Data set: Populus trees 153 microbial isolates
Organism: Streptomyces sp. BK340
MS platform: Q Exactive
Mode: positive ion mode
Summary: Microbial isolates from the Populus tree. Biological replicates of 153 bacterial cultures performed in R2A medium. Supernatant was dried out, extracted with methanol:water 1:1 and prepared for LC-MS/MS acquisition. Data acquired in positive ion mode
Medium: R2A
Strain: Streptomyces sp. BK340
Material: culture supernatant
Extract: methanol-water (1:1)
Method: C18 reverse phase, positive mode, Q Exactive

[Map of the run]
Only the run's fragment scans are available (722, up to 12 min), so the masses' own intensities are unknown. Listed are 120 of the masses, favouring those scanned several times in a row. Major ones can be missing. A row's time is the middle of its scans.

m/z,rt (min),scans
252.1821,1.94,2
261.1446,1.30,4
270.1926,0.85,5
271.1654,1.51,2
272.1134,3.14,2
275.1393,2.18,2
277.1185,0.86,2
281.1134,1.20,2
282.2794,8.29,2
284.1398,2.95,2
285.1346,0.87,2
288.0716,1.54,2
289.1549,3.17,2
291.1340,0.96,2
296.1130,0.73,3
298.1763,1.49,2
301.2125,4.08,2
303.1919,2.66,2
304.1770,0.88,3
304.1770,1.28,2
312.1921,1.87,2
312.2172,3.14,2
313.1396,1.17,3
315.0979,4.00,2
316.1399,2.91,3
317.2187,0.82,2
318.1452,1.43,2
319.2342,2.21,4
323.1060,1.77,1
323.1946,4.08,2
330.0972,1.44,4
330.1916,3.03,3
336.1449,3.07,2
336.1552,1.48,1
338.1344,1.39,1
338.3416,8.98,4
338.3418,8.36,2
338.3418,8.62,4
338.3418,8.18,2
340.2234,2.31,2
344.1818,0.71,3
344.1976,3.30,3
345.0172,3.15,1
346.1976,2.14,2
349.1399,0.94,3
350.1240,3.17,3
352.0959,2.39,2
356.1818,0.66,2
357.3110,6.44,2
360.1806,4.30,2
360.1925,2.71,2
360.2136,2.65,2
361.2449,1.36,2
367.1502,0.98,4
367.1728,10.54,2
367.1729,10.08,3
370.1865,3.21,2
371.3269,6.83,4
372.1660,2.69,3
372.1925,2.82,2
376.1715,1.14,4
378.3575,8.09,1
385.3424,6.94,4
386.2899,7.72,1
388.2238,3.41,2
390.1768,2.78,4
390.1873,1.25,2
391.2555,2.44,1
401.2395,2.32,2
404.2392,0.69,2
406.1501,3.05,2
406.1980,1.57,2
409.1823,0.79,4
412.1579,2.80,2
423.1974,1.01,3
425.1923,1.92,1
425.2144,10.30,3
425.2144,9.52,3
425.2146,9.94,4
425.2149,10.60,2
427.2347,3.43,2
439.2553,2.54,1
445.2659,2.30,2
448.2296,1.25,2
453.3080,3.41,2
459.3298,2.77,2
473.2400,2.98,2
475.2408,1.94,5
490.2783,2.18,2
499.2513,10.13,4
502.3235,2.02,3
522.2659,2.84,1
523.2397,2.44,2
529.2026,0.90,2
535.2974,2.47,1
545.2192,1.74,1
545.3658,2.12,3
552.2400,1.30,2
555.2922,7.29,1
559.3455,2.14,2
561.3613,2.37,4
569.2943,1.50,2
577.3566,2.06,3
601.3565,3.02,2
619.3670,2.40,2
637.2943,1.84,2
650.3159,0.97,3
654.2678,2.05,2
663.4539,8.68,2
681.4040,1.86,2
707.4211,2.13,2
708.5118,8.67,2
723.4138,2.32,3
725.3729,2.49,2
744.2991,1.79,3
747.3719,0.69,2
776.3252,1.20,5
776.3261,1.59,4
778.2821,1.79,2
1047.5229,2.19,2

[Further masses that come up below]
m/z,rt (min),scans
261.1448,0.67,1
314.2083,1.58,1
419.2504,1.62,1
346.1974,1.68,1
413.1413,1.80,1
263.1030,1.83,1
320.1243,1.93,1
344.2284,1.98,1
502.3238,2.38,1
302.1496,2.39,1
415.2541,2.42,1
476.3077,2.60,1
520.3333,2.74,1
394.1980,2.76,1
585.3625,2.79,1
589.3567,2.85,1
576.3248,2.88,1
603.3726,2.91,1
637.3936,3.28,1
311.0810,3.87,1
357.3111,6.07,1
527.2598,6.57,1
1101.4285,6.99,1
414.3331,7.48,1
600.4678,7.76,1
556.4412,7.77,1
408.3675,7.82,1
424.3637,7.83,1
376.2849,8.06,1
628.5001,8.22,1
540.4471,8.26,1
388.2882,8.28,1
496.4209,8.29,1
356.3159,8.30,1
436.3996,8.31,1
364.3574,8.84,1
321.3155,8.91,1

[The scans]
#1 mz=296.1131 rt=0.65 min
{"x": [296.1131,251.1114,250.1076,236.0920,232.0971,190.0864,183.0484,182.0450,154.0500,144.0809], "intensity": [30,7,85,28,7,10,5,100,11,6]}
[M+H]+ of C14H17NO6; best candidate, uncertain: 2-[[(1R)-1-carboxy-2-phenylethyl]amino]pentanedioic acid, O=C(O)CCC(NC(Cc1ccccc1)C(=O)O)C(=O)O. Confidence 0.56. Likely class: Carboxylic acids and derivatives.
Peaks: 144.0809: C10H10N+ (C4H8O6 lost); 154.0500: C7H8NO3+ (C7H10O3 lost); 182.0450: C8H8NO4+ (C6H10O2 lost); 190.0864: C11H12NO2+ (C3H6O4 lost); 232.0971: C13H14NO3+ (CH2O2 + H2O lost); 236.0920: C12H14NO4+ (C2H4O2 lost); 250.1076: C13H16NO4+ (CH2O2 lost); 296.1131: C14H18NO6+ (precursor)
Chance of each structure for C14H17NO6 [M+H]+: 2-[[(1R)-1-carboxy-2-phenylethyl]amino]pentanedioic acid, O=C(O)CCC(NC(Cc1ccccc1)C(=O)O)C(=O)O (0.56); 2-[(1-carboxy-3-phenylpropyl)amino]butanedioic acid, O=C(O)CC(NC(CCc1ccccc1)C(=O)O)C(=O)O (0.04); other (0.40)

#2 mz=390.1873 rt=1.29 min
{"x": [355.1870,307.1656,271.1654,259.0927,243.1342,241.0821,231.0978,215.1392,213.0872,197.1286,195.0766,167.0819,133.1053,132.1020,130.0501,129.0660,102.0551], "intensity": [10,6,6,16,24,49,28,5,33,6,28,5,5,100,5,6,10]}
[M+H]+ of C16H27N3O8; a weak lead is Glu-Ile-Glu, CCC(C)C(NC(=O)C(N)CCC(=O)O)C(=O)NC(CCC(=O)O)C(=O)O or something close to it. Confidence 0.51.
Peaks: 102.0551: C4H8NO2+; 129.0660: C5H9N2O2+; 130.0501: C5H8NO3+; 132.1020: C6H14NO2+; 167.0819: C8H11N2O2+; 195.0766: C9H11N2O3+ (C7H17NO5 lost); 197.1286: C10H17N2O2+ (C6H11NO6 lost); 213.0872: C9H13N2O4+ (C7H15NO4 lost); 215.1392: C10H19N2O3+ (C6H9NO5 lost); 231.0978: C9H15N2O5+ (C7H13NO3 lost); 241.0821: C10H13N2O5+ (C6H15NO3 lost); 243.1342: C11H19N2O4+ (C5H9NO4 lost); 259.0927: C10H15N2O6+ (C6H13NO2 lost); 271.1654: C13H23N2O4+ (C3H5NO4 lost)

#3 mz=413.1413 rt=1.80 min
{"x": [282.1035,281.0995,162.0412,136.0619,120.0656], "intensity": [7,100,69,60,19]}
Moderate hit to N6-Threonylcarbamoyladenosine, CC(O)C(NC(=O)Nc1ncnc2c1ncn2C1OC(CO)C(O)C1O)C(=O)O; C15H20N6O8 as [M+H]+. The formula is firmer than the structure.
Peaks: 120.0656: C4H10NO3+; 136.0619: C5H6N5+; 162.0412: C6H4N5O+; 281.0995: C10H13N6O4+ (C5H8O4 lost)

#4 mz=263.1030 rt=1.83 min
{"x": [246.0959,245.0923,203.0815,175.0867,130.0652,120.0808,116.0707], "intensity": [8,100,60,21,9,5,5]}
[M+H]+ of C13H14N2O4; a weak lead is O=C(O)CC1NC(=O)C(Cc2ccccc2)NC1=O or something close to it. Confidence 0.65.
Peaks: 116.0707: C5H10NO2+ (C8H5NO2 lost); 120.0808: C8H10N+ (C5H5NO4 lost); 130.0652: C9H8N+ (C4H7NO4 lost); 175.0867: C10H11N2O+ (C3H4O3 lost); 203.0815: C11H11N2O2+ (C2H4O2 lost); 245.0923: C13H13N2O3+ (H2O lost)

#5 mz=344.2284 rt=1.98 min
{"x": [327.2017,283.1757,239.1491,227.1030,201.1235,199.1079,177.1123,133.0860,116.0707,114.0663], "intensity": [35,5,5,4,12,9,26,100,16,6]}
Likely heptaethylene glycol, OCCOCCOCCOCCOCCOCCOCCO (C14H30O8, [M+NH4]+). Confidence 0.79.
Peaks: 133.0860: C6H13O3+ (piece *CCOCCOCCO); 177.1123: C8H17O4+ (piece *CCOCCOCCOCCO); 239.1491: C10H23O6+ (piece *OCCOCCOCCOCCOCCO); 283.1757: C12H27O7+ (piece *OCCOCCOCCOCCOCCOCCO); 327.2017: C14H31O8+ (NH3 lost)
Chance of each structure for C14H30O8 [M+NH4]+: heptaethylene glycol, OCCOCCOCCOCCOCCOCCOCCO (0.79); other (0.21)

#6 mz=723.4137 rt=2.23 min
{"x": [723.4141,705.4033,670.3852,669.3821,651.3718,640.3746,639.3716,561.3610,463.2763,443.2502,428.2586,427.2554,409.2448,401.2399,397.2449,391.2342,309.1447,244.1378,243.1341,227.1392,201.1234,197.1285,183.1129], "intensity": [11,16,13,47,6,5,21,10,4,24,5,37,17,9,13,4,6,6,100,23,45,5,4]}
[M+H]+ of C31H58N6O13; a weak lead is CC(=O)N(O)CCCCCNC(=O)CCC(=O)N(O)CCCCCNC(=O)CCC(=O)N(O)CCCCCNCC1(O)OC(CO)C(O)C1O or something close to it. Confidence 0.52.
Peaks: 183.1129: C9H15N2O2+; 197.1285: C10H17N2O2+; 227.1392: C11H19N2O3+; 243.1341: C11H19N2O4+; 309.1447: C15H21N2O5+; 463.2763: C20H39N4O8+; 561.3610: C25H49N6O8+ (C6H10O5 lost); 669.3821: C31H53N6O10+ (3 H2O lost); 705.4033: C31H57N6O12+ (H2O lost); 723.4141: C31H59N6O13+ (precursor)
Chance of each structure for C31H58N6O13 [M+H]+: CC(=O)N(O)CCCCCNC(=O)CCC(=O)N(O)CCCCCNC(=O)CCC(=O)N(O)CCCCCNCC1(O)OC(CO)C(O)C1O (0.39); other (0.61)

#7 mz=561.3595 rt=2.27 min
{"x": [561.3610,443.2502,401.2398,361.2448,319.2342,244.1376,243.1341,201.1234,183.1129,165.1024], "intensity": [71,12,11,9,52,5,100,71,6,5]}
[M+H]+, C25H48N6O8, CC(=O)N(O)CCCCCNC(=O)CCC(=O)N(O)CCCCCNC(=O)CCC(=O)N(O)CCCCCN, deferoxamine [level 2] Regioisomers cannot be ruled out by MS2.
Peaks: 165.1024: C9H13N2O+; 183.1129: C9H15N2O2+; 243.1341: C11H19N2O4+ (piece *C(=O)CCC(=O)NCCCCCN(O)C(C)=O); 319.2342: C14H31N4O4+ (piece *N(O)CCCCCNC(=O)CCC(=O)N(O)CCCCCN); 361.2448: C16H33N4O5+; 401.2398: C18H33N4O6+ (C7H16N2O2 lost); 443.2502: C20H35N4O7+ (C5H14N2O lost); 561.3610: C25H49N6O8+ (precursor)

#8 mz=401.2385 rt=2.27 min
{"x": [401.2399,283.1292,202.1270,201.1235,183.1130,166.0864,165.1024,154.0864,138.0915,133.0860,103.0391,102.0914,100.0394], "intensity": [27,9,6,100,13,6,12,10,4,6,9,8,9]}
Tentative: Bisucaberin (C18H32N4O6, [M+H]+), C1CCNC(=O)CCC(=O)N(O)CCCCCNC(=O)CCC(=O)N(O)CC1, or a close isomer.
Peaks: 100.0394: C4H6NO2+; 138.0915: C8H12NO+; 154.0864: C8H12NO2+; 165.1024: C9H13N2O+; 166.0864: C9H12NO2+; 183.1130: C9H15N2O2+; 283.1292: C13H19N2O5+ (C5H14N2O lost); 401.2399: C18H33N4O6+ (precursor)

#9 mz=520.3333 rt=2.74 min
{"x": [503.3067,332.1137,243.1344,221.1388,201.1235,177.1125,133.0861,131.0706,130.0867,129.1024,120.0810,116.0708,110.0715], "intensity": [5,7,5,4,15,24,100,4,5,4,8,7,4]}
Likely undecaethylene glycol, OCCOCCOCCOCCOCCOCCOCCOCCOCCOCCOCCO (C22H46O12, [M+NH4]+). Confidence 0.83.
Peaks: 131.0706: C6H11O3+; 133.0861: C6H13O3+ (piece *CCOCCOCCO); 177.1125: C8H17O4+ (piece *CCOCCOCCOCCO); 221.1388: C10H21O5+ (piece *CCOCCOCCOCCOCCO); 503.3067: C22H47O12+ (NH3 lost)
Chance of each structure for C22H46O12 [M+NH4]+: undecaethylene glycol, OCCOCCOCCOCCOCCOCCOCCOCCOCCOCCOCCO (0.83); other (0.17)

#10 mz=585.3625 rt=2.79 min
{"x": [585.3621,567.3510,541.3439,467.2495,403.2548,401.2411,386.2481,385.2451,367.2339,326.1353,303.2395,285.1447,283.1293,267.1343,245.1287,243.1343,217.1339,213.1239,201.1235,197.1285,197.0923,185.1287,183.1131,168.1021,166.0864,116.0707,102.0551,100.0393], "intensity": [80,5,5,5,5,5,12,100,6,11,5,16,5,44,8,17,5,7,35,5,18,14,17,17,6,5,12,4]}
Tentative: dehydroxynocardamine (C27H48N6O8, [M+H]+), O=C1CCC(=O)NCCCCCN(O)C(=O)CCC(=O)NCCCCCN(O)C(=O)CCC(=O)NCCCCCN1, or a close isomer.
Peaks: 100.0393: C4H6NO2+; 166.0864: C9H12NO2+; 168.1021: C9H14NO2+; 183.1131: C9H15N2O2+; 185.1287: C9H17N2O2+; 267.1343: C13H19N2O4+; 283.1293: C13H19N2O5+; 285.1447: C13H21N2O5+; 303.2395: C14H31N4O3+; 385.2451: C18H33N4O5+; 403.2548: C18H35N4O6+ (C9H14N2O2 lost); 467.2495: C22H35N4O7+ (C5H14N2O lost); 585.3621: C27H49N6O8+ (precursor)

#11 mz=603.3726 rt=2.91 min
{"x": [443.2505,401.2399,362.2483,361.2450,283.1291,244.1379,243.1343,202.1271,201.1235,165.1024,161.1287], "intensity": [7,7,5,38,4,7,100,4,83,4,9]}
[M+H]+ of C27H50N6O9; probably CC(=O)NCCCCCN(O)C(=O)CCC(=O)NCCCCCN(O)C(=O)CCC(=O)NCCCCCN(O)C(C)=O or a near isomer. Confidence 0.73.
Peaks: 161.1287: C7H17N2O2+; 165.1024: C9H13N2O+; 243.1343: C11H19N2O4+; 283.1291: C13H19N2O5+; 361.2450: C16H33N4O5+; 401.2399: C18H33N4O6+; 443.2505: C20H35N4O7+ (C7H16N2O2 lost)
Chance of each structure for C27H50N6O9 [M+H]+: CC(=O)NCCCCCN(O)C(=O)CCC(=O)NCCCCCN(O)C(=O)CCC(=O)NCCCCCN(O)C(C)=O (0.19); other (0.81)

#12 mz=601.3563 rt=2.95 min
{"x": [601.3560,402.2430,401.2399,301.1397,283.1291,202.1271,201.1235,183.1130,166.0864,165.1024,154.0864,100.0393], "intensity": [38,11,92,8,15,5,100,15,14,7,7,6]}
C27H48N6O9, seen as [M+H]+. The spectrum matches deferrioxamine E, C1CCCCNC(=O)CCC(=O)N(O)CCCCCNC(=O)CCC(=O)N(O)CCCCCNC(=O)CCC(=O)N1O (MSI level 2). Stereochemistry is not determined.
Peaks: 100.0393: C4H6NO2+; 154.0864: C8H12NO2+; 165.1024: C9H13N2O+; 166.0864: C9H12NO2+; 183.1130: C9H15N2O2+; 283.1291: C13H19N2O5+; 301.1397: C13H21N2O6+; 401.2399: C18H33N4O6+; 601.3560: C27H49N6O9+ (precursor)

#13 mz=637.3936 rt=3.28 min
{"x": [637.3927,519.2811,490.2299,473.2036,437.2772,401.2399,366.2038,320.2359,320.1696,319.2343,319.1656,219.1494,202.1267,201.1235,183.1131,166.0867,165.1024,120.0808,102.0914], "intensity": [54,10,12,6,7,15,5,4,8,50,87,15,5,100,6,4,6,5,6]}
[M+H]+ of C31H52N6O8; best candidate, uncertain: legonoxamine A, NCCCCCN(O)C(=O)CCC(=O)NCCCCCN(O)C(=O)CCC(=O)NCCCCCN(O)C(=O)Cc1ccccc1. Confidence 0.55.
Peaks: 102.0914: C5H12NO+; 120.0808: C8H10N+; 165.1024: C9H13N2O+; 166.0867: C9H12NO2+; 183.1131: C9H15N2O2+; 219.1494: C13H19N2O+; 319.1656: C17H23N2O4+; 319.2343: C14H31N4O4+; 401.2399: C18H33N4O6+; 437.2772: C22H37N4O5+; 490.2299: C25H34N2O8+•; 519.2811: C26H39N4O7+ (C5H14N2O lost); 637.3927: C31H53N6O8+ (precursor)
Chance of each structure for C31H52N6O8 [M+H]+: legonoxamine A, NCCCCCN(O)C(=O)CCC(=O)NCCCCCN(O)C(=O)CCC(=O)NCCCCCN(O)C(=O)Cc1ccccc1 (0.55); other (0.45)

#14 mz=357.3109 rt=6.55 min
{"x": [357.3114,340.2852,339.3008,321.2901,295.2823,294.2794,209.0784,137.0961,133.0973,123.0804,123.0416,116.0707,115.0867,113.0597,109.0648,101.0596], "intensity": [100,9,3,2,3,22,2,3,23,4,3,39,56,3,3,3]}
[M+H]+ of C20H40N2O3; a weak lead is 2,5-diaminopentanoic acid pentadecanoic acid, CCCCCCCCCCCCCCC(=O)NC(CCCN)C(=O)O or something close to it. Confidence 0.63.
Peaks: 101.0596: C5H9O2+; 109.0648: C7H9O+; 113.0597: C6H9O2+; 115.0867: C5H11N2O+; 116.0707: C5H10NO2+; 123.0804: C8H11O+; 133.0973: C5H13N2O2+; 137.0961: C9H13O+; 294.2794: C19H36NO+ (CH5NO2 lost); 321.2901: C20H37N2O+ (2 H2O lost); 339.3008: C20H39N2O2+ (H2O lost); 340.2852: C20H38NO3+ (NH3 lost); 357.3114: C20H41N2O3+ (precursor)
Chance of each structure for C20H40N2O3 [M+H]+: 2,5-diaminopentanoic acid pentadecanoic acid, CCCCCCCCCCCCCCC(=O)NC(CCCN)C(=O)O (0.32); other (0.68)

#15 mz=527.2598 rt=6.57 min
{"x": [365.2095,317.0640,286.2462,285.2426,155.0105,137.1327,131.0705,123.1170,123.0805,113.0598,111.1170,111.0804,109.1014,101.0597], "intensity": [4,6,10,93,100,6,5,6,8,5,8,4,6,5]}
A weak lead: LPI 14:0, C23H45O12P, [M+H-H2O]+. Confidence 0.60.
Peaks: 101.0597: C5H9O2+; 109.1014: C8H13+; 111.0804: C7H11O+; 111.1170: C8H15+; 113.0598: C6H9O2+; 123.0805: C8H11O+; 123.1170: C9H15+; 131.0705: C6H11O3+; 137.1327: C10H17+; 155.0105: C3H8O5P+; 285.2426: C17H33O3+; 317.0640: C9H18O10P+; 365.2095: C17H34O6P+ (C6H10O5 lost)

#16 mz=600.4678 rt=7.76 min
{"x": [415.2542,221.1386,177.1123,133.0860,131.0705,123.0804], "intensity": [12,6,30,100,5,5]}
[M+NH4]+ of C30H62O10; probably Polidocanol, CCCCCCCCCCCCOCCOCCOCCOCCOCCOCCOCCOCCOCCO or a near isomer. Confidence 0.76.
Peaks: 123.0804: C8H11O+; 131.0705: C6H11O3+; 133.0860: C6H13O3+; 177.1123: C8H17O4+; 221.1386: C10H21O5+; 415.2542: C18H39O10+ (C12H27N lost)

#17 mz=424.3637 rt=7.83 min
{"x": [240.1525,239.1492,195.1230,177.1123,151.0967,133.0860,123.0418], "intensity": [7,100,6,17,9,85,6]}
[M+NH4]+ of C22H46O6; probably Laureth-5, CCCCCCCCCCCCOCCOCCOCCOCCOCCO or a near isomer. Confidence 0.79.
Peaks: 151.0967: C6H15O4+; 195.1230: C8H19O5+; 239.1492: C10H23O6+ (C12H27N lost)
Chance of each structure for C22H46O6 [M+NH4]+: Laureth-5, CCCCCCCCCCCCOCCOCCOCCOCCOCCO (0.44); CCCCCCCCCCC(C)OCCOCCOCCOCCOCCO (0.17); CCCCCCCCCC(CC)OCCOCCOCCOCCOCCO (0.04); CCCCCCCC(CCCC)OCCOCCOCCOCCOCCO (0.03); other (0.32)

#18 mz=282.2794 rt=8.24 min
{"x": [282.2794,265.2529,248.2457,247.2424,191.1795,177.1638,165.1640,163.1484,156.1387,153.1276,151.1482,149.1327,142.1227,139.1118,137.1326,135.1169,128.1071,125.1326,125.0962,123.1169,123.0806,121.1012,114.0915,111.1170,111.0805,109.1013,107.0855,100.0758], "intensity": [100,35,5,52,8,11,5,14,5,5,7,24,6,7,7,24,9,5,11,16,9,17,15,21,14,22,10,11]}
A weak lead: FA 18:1 amide, C18H35NO, [M+H]+. Confidence 0.52.
Peaks: 100.0758: C5H10NO+ (C13H26 lost); 107.0855: C8H11+; 109.1013: C8H13+ (C10H23NO lost); 111.0805: C7H11O+ (C11H25N lost); 111.1170: C8H15+ (C10H21NO lost); 114.0915: C6H12NO+ (C12H24 lost); 121.1012: C9H13+; 123.0806: C8H11O+; 123.1169: C9H15+ (C9H21NO lost); 125.0962: C8H13O+ (C10H23N lost); 125.1326: C9H17+ (C9H19NO lost); 128.1071: C7H14NO+ (C11H22 lost); 135.1169: C10H15+; 137.1326: C10H17+ (C8H19NO lost); 139.1118: C9H15O+ (C9H21N lost); 142.1227: C8H16NO+ (C10H20 lost); 149.1327: C11H17+; 151.1482: C11H19+ (C7H17NO lost); 153.1276: C10H17O+ (C8H19N lost); 156.1387: C9H18NO+ (C9H18 lost); 165.1640: C12H21+ (C6H15NO lost); 247.2424: C18H31+ (H2O + NH3 lost); 265.2529: C18H33O+ (NH3 lost); 282.2794: C18H36NO+ (precursor)

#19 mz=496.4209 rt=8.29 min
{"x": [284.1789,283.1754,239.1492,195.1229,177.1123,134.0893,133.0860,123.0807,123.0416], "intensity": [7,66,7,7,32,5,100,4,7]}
[M+NH4]+ of C26H54O7; a weak lead is 3,6,9,12,15,18-Hexaoxadotriacontan-1-ol, CCCCCCCCCCCCCCOCCOCCOCCOCCOCCOCCO or something close to it. Confidence 0.50.
Peaks: 123.0807: C8H11O+; 195.1229: C8H19O5+; 239.1492: C10H23O6+; 283.1754: C12H27O7+
Chance of each structure for C26H54O7 [M+NH4]+: 3,6,9,12,15,18-Hexaoxadotriacontan-1-ol, CCCCCCCCCCCCCCOCCOCCOCCOCCOCCOCCO (0.43); CCCCCCCCCCCCC(C)OCCOCCOCCOCCOCCOCCO (in silico) (0.07); other (0.50)

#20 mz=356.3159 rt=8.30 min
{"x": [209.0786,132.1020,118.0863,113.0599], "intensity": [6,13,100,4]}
[M+H]+ of C21H41NO3; probably N-Palmitoyl valine, CCCCCCCCCCCCCCCC(=O)NC(C(=O)O)C(C)C or a near isomer. Confidence 0.78.
Peaks: 113.0599: C6H9O2+; 118.0863: C5H12NO2+; 132.1020: C6H14NO2+
Chance of each structure for C21H41NO3 [M+H]+: N-Palmitoyl valine, CCCCCCCCCCCCCCCC(=O)NC(C(=O)O)C(C)C (0.11); other (0.89)

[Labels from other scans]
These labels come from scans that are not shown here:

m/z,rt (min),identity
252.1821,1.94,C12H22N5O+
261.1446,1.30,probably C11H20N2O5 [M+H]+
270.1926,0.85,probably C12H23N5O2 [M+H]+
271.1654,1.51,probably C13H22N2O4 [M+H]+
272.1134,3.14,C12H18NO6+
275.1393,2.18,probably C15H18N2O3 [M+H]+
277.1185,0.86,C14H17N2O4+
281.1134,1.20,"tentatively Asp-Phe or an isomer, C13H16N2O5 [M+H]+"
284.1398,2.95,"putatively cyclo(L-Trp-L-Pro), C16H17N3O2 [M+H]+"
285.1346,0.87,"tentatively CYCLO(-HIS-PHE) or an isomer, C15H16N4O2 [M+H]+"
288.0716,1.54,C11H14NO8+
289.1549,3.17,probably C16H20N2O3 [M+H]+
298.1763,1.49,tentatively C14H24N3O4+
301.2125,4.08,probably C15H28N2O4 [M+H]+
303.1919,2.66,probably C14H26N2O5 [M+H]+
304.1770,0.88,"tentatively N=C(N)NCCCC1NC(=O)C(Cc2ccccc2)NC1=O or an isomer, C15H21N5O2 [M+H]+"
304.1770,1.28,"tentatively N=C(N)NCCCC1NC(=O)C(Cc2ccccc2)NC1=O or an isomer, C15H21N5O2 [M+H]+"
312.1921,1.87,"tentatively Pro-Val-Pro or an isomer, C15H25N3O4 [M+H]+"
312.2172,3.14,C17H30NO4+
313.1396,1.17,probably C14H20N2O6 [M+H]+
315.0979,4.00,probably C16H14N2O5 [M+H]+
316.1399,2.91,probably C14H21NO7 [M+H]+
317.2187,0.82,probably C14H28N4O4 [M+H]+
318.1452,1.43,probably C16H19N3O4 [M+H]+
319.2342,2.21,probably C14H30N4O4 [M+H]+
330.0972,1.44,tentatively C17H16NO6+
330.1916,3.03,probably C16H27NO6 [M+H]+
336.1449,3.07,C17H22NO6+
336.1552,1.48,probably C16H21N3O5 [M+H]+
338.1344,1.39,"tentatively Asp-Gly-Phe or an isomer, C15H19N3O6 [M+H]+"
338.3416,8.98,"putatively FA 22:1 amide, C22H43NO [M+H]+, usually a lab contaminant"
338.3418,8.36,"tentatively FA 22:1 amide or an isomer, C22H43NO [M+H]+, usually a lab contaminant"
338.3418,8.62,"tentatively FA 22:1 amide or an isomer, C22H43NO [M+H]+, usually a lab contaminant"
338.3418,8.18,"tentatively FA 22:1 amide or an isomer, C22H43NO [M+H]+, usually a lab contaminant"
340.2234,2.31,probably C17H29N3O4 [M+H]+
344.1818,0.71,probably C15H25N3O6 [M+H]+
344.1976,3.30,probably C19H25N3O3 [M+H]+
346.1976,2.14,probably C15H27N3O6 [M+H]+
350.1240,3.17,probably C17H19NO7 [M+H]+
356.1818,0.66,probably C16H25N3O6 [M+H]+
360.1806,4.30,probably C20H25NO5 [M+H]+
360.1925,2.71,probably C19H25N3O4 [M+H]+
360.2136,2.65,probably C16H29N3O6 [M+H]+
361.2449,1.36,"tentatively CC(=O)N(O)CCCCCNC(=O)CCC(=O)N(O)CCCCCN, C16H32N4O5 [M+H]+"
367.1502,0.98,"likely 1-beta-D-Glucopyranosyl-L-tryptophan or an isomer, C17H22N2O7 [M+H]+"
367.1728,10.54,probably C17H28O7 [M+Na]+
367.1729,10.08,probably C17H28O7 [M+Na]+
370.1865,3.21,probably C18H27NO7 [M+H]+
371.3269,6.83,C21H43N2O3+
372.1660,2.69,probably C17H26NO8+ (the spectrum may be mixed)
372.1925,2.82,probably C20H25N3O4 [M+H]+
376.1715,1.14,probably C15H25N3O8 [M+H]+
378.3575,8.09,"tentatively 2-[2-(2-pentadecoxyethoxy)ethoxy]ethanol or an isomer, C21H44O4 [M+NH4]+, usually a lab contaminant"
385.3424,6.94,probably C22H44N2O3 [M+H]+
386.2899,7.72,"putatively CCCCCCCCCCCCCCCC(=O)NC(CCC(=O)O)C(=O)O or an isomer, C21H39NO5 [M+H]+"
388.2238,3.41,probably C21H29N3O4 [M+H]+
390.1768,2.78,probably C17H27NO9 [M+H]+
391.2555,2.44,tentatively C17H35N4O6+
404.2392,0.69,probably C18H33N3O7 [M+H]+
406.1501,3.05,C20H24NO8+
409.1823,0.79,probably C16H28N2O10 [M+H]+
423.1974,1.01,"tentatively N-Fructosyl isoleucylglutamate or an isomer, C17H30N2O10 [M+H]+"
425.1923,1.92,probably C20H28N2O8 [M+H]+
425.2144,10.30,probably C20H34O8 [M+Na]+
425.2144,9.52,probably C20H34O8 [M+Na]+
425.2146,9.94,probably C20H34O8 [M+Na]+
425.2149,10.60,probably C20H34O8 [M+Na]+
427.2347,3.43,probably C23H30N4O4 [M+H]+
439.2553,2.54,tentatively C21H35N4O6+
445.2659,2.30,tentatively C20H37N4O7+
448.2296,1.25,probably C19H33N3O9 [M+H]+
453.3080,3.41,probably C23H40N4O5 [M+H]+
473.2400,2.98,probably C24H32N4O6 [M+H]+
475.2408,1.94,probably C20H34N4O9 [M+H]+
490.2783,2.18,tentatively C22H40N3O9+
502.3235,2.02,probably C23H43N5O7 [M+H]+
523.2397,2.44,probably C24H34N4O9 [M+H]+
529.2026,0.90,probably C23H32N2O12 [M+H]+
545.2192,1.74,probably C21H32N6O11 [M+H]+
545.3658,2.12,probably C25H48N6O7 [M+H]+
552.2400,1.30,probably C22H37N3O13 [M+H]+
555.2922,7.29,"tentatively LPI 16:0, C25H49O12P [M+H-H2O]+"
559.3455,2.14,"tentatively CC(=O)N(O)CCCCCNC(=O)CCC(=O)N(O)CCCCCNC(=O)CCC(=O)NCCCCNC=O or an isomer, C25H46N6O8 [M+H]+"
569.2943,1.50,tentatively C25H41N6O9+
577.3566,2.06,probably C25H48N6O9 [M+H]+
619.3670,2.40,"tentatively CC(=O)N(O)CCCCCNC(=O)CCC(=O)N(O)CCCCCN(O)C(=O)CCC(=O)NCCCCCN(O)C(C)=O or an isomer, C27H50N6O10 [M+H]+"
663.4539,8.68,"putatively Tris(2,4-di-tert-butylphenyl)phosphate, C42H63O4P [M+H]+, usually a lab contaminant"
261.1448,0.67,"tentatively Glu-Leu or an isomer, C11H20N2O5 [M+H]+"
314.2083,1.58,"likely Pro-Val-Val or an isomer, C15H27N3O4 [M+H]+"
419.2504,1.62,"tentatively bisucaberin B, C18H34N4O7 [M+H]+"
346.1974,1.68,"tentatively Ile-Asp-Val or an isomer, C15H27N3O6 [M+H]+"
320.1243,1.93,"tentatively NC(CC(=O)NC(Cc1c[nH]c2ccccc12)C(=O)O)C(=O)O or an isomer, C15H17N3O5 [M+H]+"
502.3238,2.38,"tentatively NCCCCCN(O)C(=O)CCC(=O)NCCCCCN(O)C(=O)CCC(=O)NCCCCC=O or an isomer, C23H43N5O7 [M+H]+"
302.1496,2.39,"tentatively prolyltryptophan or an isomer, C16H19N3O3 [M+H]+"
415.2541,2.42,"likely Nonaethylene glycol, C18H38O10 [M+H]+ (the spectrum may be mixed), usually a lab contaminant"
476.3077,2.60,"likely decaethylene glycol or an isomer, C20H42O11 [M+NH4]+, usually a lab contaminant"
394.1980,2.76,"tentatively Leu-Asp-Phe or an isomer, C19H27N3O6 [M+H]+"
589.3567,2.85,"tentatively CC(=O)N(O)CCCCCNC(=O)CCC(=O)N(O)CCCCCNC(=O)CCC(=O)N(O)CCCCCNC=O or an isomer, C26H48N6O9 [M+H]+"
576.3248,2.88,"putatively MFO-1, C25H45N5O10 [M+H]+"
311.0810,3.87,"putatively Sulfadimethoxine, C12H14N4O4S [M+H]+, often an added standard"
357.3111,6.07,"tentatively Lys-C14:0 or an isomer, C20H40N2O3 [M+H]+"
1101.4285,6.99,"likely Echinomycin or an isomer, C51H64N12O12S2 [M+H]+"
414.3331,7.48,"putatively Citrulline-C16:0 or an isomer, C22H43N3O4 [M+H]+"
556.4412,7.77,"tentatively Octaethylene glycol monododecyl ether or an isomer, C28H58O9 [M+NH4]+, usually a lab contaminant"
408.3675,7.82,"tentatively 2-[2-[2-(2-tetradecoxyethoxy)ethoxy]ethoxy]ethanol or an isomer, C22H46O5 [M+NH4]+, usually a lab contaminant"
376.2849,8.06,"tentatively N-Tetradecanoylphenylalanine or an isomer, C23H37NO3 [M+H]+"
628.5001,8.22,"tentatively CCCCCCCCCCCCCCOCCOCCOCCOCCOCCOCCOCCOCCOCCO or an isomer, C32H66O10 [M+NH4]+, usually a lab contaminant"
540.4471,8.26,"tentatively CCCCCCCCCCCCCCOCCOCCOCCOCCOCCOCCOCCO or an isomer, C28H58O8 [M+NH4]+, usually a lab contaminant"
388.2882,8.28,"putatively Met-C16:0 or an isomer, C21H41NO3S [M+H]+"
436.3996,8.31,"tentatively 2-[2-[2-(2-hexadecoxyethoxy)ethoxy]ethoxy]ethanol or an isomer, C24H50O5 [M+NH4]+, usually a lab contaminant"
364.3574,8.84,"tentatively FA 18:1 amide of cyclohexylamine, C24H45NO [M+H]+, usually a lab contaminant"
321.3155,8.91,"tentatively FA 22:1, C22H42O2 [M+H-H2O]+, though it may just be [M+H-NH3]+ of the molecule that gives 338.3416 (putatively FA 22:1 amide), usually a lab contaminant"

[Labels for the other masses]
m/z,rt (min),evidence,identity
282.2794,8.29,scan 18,"tentatively FA 18:1 amide, C18H35NO [M+H]+, usually a lab contaminant"
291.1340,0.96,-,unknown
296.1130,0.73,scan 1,"tentatively 2-[[(1R)-1-carboxy-2-phenylethyl]amino]pentanedioic acid, C14H17NO6 [M+H]+"
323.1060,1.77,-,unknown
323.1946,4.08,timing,probably [M+Na]+ of the molecule that gives 301.2125 (C15H28N2O4)
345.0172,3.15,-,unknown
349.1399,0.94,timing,probably [M+H-H2O]+ of the molecule that gives 367.1502 (likely 1-beta-D-Glucopyranosyl-L-tryptophan or an isomer)
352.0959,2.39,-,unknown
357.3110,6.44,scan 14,"tentatively 2,5-diaminopentanoic acid pentadecanoic acid or an isomer, C20H40N2O3 [M+H]+"
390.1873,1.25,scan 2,"tentatively Glu-Ile-Glu or an isomer, C16H27N3O8 [M+H]+"
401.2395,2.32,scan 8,"tentatively Bisucaberin or an isomer, C18H32N4O6 [M+H]+"
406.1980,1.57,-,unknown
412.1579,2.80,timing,probably [M+Na]+ of the molecule that gives 390.1768 (C17H27NO9)
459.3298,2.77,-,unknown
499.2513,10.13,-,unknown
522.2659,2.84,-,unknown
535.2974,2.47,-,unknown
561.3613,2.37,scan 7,"putatively deferoxamine, C25H48N6O8 [M+H]+"
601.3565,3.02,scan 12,"putatively deferrioxamine E, C27H48N6O9 [M+H]+"
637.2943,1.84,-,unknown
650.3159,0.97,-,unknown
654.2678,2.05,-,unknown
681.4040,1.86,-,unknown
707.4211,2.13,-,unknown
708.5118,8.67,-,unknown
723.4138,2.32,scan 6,"tentatively CC(=O)N(O)CCCCCNC(=O)CCC(=O)N(O)CCCCCNC(=O)CCC(=O)N(O)CCCCCNCC1(O)OC(CO)C(O)C1O or an isomer, C31H58N6O13 [M+H]+"
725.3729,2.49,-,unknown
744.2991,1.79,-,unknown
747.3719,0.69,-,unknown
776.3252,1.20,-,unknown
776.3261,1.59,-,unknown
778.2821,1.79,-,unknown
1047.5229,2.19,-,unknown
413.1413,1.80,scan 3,"tentatively N6-Threonylcarbamoyladenosine or an isomer, C15H20N6O8 [M+H]+"
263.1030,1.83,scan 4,"tentatively O=C(O)CC1NC(=O)C(Cc2ccccc2)NC1=O or an isomer, C13H14N2O4 [M+H]+"
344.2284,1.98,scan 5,"likely heptaethylene glycol, C14H30O8 [M+NH4]+, usually a lab contaminant"
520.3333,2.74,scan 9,"likely undecaethylene glycol, C22H46O12 [M+NH4]+, usually a lab contaminant"
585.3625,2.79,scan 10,"tentatively dehydroxynocardamine or an isomer, C27H48N6O8 [M+H]+"
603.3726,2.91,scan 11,"likely CC(=O)NCCCCCN(O)C(=O)CCC(=O)NCCCCCN(O)C(=O)CCC(=O)NCCCCCN(O)C(C)=O or an isomer, C27H50N6O9 [M+H]+"
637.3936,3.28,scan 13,"tentatively legonoxamine A, C31H52N6O8 [M+H]+"
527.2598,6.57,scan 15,"tentatively LPI 14:0, C23H45O12P [M+H-H2O]+"
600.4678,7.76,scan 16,"likely Polidocanol or an isomer, C30H62O10 [M+NH4]+, usually a lab contaminant"
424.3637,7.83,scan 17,"likely Laureth-5 or an isomer, C22H46O6 [M+NH4]+, usually a lab contaminant"
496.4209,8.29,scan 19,"tentatively 3,6,9,12,15,18-Hexaoxadotriacontan-1-ol or an isomer, C26H54O7 [M+NH4]+, usually a lab contaminant"
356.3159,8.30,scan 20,"likely N-Palmitoyl valine or an isomer, C21H41NO3 [M+H]+"

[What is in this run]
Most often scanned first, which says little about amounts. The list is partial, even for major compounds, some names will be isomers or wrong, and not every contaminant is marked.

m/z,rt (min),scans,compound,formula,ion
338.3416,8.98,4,"putatively FA 22:1 amide, usually a lab contaminant",C22H43NO,[M+H]+
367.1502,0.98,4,likely 1-beta-D-Glucopyranosyl-L-tryptophan or an isomer,C17H22N2O7,[M+H]+
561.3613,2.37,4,putatively deferoxamine,C25H48N6O8,[M+H]+
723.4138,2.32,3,tentatively CC(=O)N(O)CCCCCNC(=O)CCC(=O)N(O)CCCCCNC(=O)CCC(=O)N(O)CCCCCNCC1(O)OC(CO)C(O)C1O or an isomer,C31H58N6O13,[M+H]+
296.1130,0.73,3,tentatively 2-[[(1R)-1-carboxy-2-phenylethyl]amino]pentanedioic acid,C14H17NO6,[M+H]+
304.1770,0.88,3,tentatively N=C(N)NCCCC1NC(=O)C(Cc2ccccc2)NC1=O or an isomer,C15H21N5O2,[M+H]+
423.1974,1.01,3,tentatively N-Fructosyl isoleucylglutamate or an isomer,C17H30N2O10,[M+H]+
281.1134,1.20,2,tentatively Asp-Phe or an isomer,C13H16N2O5,[M+H]+
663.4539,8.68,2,"putatively Tris(2,4-di-tert-butylphenyl)phosphate, usually a lab contaminant",C42H63O4P,[M+H]+
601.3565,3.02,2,putatively deferrioxamine E,C27H48N6O9,[M+H]+
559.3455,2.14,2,tentatively CC(=O)N(O)CCCCCNC(=O)CCC(=O)N(O)CCCCCNC(=O)CCC(=O)NCCCCNC=O or an isomer,C25H46N6O8,[M+H]+
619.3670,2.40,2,tentatively CC(=O)N(O)CCCCCNC(=O)CCC(=O)N(O)CCCCCN(O)C(=O)CCC(=O)NCCCCCN(O)C(C)=O or an isomer,C27H50N6O10,[M+H]+
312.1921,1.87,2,tentatively Pro-Val-Pro or an isomer,C15H25N3O4,[M+H]+
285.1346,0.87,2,tentatively CYCLO(-HIS-PHE) or an isomer,C15H16N4O2,[M+H]+
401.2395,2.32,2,tentatively Bisucaberin or an isomer,C18H32N4O6,[M+H]+
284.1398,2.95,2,putatively cyclo(L-Trp-L-Pro),C16H17N3O2,[M+H]+
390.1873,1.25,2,tentatively Glu-Ile-Glu or an isomer,C16H27N3O8,[M+H]+
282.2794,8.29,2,"tentatively FA 18:1 amide, usually a lab contaminant",C18H35NO,[M+H]+
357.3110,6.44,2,"tentatively 2,5-diaminopentanoic acid pentadecanoic acid or an isomer",C20H40N2O3,[M+H]+
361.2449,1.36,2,tentatively CC(=O)N(O)CCCCCNC(=O)CCC(=O)N(O)CCCCCN,C16H32N4O5,[M+H]+
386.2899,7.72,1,putatively CCCCCCCCCCCCCCCC(=O)NC(CCC(=O)O)C(=O)O or an isomer,C21H39NO5,[M+H]+
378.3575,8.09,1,"tentatively 2-[2-(2-pentadecoxyethoxy)ethoxy]ethanol or an isomer, usually a lab contaminant",C21H44O4,[M+NH4]+
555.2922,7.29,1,tentatively LPI 16:0,C25H49O12P,[M+H-H2O]+
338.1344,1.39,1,tentatively Asp-Gly-Phe or an isomer,C15H19N3O6,[M+H]+
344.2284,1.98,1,"likely heptaethylene glycol, usually a lab contaminant",C14H30O8,[M+NH4]+
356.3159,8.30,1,likely N-Palmitoyl valine or an isomer,C21H41NO3,[M+H]+
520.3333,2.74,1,"likely undecaethylene glycol, usually a lab contaminant",C22H46O12,[M+NH4]+
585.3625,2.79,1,tentatively dehydroxynocardamine or an isomer,C27H48N6O8,[M+H]+
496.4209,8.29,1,"tentatively 3,6,9,12,15,18-Hexaoxadotriacontan-1-ol or an isomer, usually a lab contaminant",C26H54O7,[M+NH4]+
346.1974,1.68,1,tentatively Ile-Asp-Val or an isomer,C15H27N3O6,[M+H]+
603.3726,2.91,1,likely CC(=O)NCCCCCN(O)C(=O)CCC(=O)NCCCCCN(O)C(=O)CCC(=O)NCCCCCN(O)C(C)=O or an isomer,C27H50N6O9,[M+H]+
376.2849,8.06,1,tentatively N-Tetradecanoylphenylalanine or an isomer,C23H37NO3,[M+H]+
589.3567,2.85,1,tentatively CC(=O)N(O)CCCCCNC(=O)CCC(=O)N(O)CCCCCNC(=O)CCC(=O)N(O)CCCCCNC=O or an isomer,C26H48N6O9,[M+H]+
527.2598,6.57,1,tentatively LPI 14:0,C23H45O12P,[M+H-H2O]+
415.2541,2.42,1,"likely Nonaethylene glycol (the spectrum may be mixed), usually a lab contaminant",C18H38O10,[M+H]+
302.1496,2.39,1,tentatively prolyltryptophan or an isomer,C16H19N3O3,[M+H]+
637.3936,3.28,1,tentatively legonoxamine A,C31H52N6O8,[M+H]+
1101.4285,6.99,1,likely Echinomycin or an isomer,C51H64N12O12S2,[M+H]+
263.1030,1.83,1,tentatively O=C(O)CC1NC(=O)C(Cc2ccccc2)NC1=O or an isomer,C13H14N2O4,[M+H]+
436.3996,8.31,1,"tentatively 2-[2-[2-(2-hexadecoxyethoxy)ethoxy]ethoxy]ethanol or an isomer, usually a lab contaminant",C24H50O5,[M+NH4]+
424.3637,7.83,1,"likely Laureth-5 or an isomer, usually a lab contaminant",C22H46O6,[M+NH4]+
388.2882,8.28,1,putatively Met-C16:0 or an isomer,C21H41NO3S,[M+H]+
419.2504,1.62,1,tentatively bisucaberin B,C18H34N4O7,[M+H]+
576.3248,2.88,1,putatively MFO-1,C25H45N5O10,[M+H]+
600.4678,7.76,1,"likely Polidocanol or an isomer, usually a lab contaminant",C30H62O10,[M+NH4]+
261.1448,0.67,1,tentatively Glu-Leu or an isomer,C11H20N2O5,[M+H]+
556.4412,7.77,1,"tentatively Octaethylene glycol monododecyl ether or an isomer, usually a lab contaminant",C28H58O9,[M+NH4]+
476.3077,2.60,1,"likely decaethylene glycol or an isomer, usually a lab contaminant",C20H42O11,[M+NH4]+
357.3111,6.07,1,tentatively Lys-C14:0 or an isomer,C20H40N2O3,[M+H]+
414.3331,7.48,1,putatively Citrulline-C16:0 or an isomer,C22H43N3O4,[M+H]+
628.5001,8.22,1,"tentatively CCCCCCCCCCCCCCOCCOCCOCCOCCOCCOCCOCCOCCOCCO or an isomer, usually a lab contaminant",C32H66O10,[M+NH4]+
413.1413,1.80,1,tentatively N6-Threonylcarbamoyladenosine or an isomer,C15H20N6O8,[M+H]+
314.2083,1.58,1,likely Pro-Val-Val or an isomer,C15H27N3O4,[M+H]+
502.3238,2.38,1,tentatively NCCCCCN(O)C(=O)CCC(=O)NCCCCCN(O)C(=O)CCC(=O)NCCCCC=O or an isomer,C23H43N5O7,[M+H]+
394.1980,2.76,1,tentatively Leu-Asp-Phe or an isomer,C19H27N3O6,[M+H]+
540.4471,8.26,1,"tentatively CCCCCCCCCCCCCCOCCOCCOCCOCCOCCOCCOCCO or an isomer, usually a lab contaminant",C28H58O8,[M+NH4]+
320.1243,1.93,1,tentatively NC(CC(=O)NC(Cc1c[nH]c2ccccc12)C(=O)O)C(=O)O or an isomer,C15H17N3O5,[M+H]+
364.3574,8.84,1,"tentatively FA 18:1 amide of cyclohexylamine, usually a lab contaminant",C24H45NO,[M+H]+
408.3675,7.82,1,"tentatively 2-[2-[2-(2-tetradecoxyethoxy)ethoxy]ethoxy]ethanol or an isomer, usually a lab contaminant",C22H46O5,[M+NH4]+
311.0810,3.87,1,"putatively Sulfadimethoxine, often an added standard",C12H14N4O4S,[M+H]+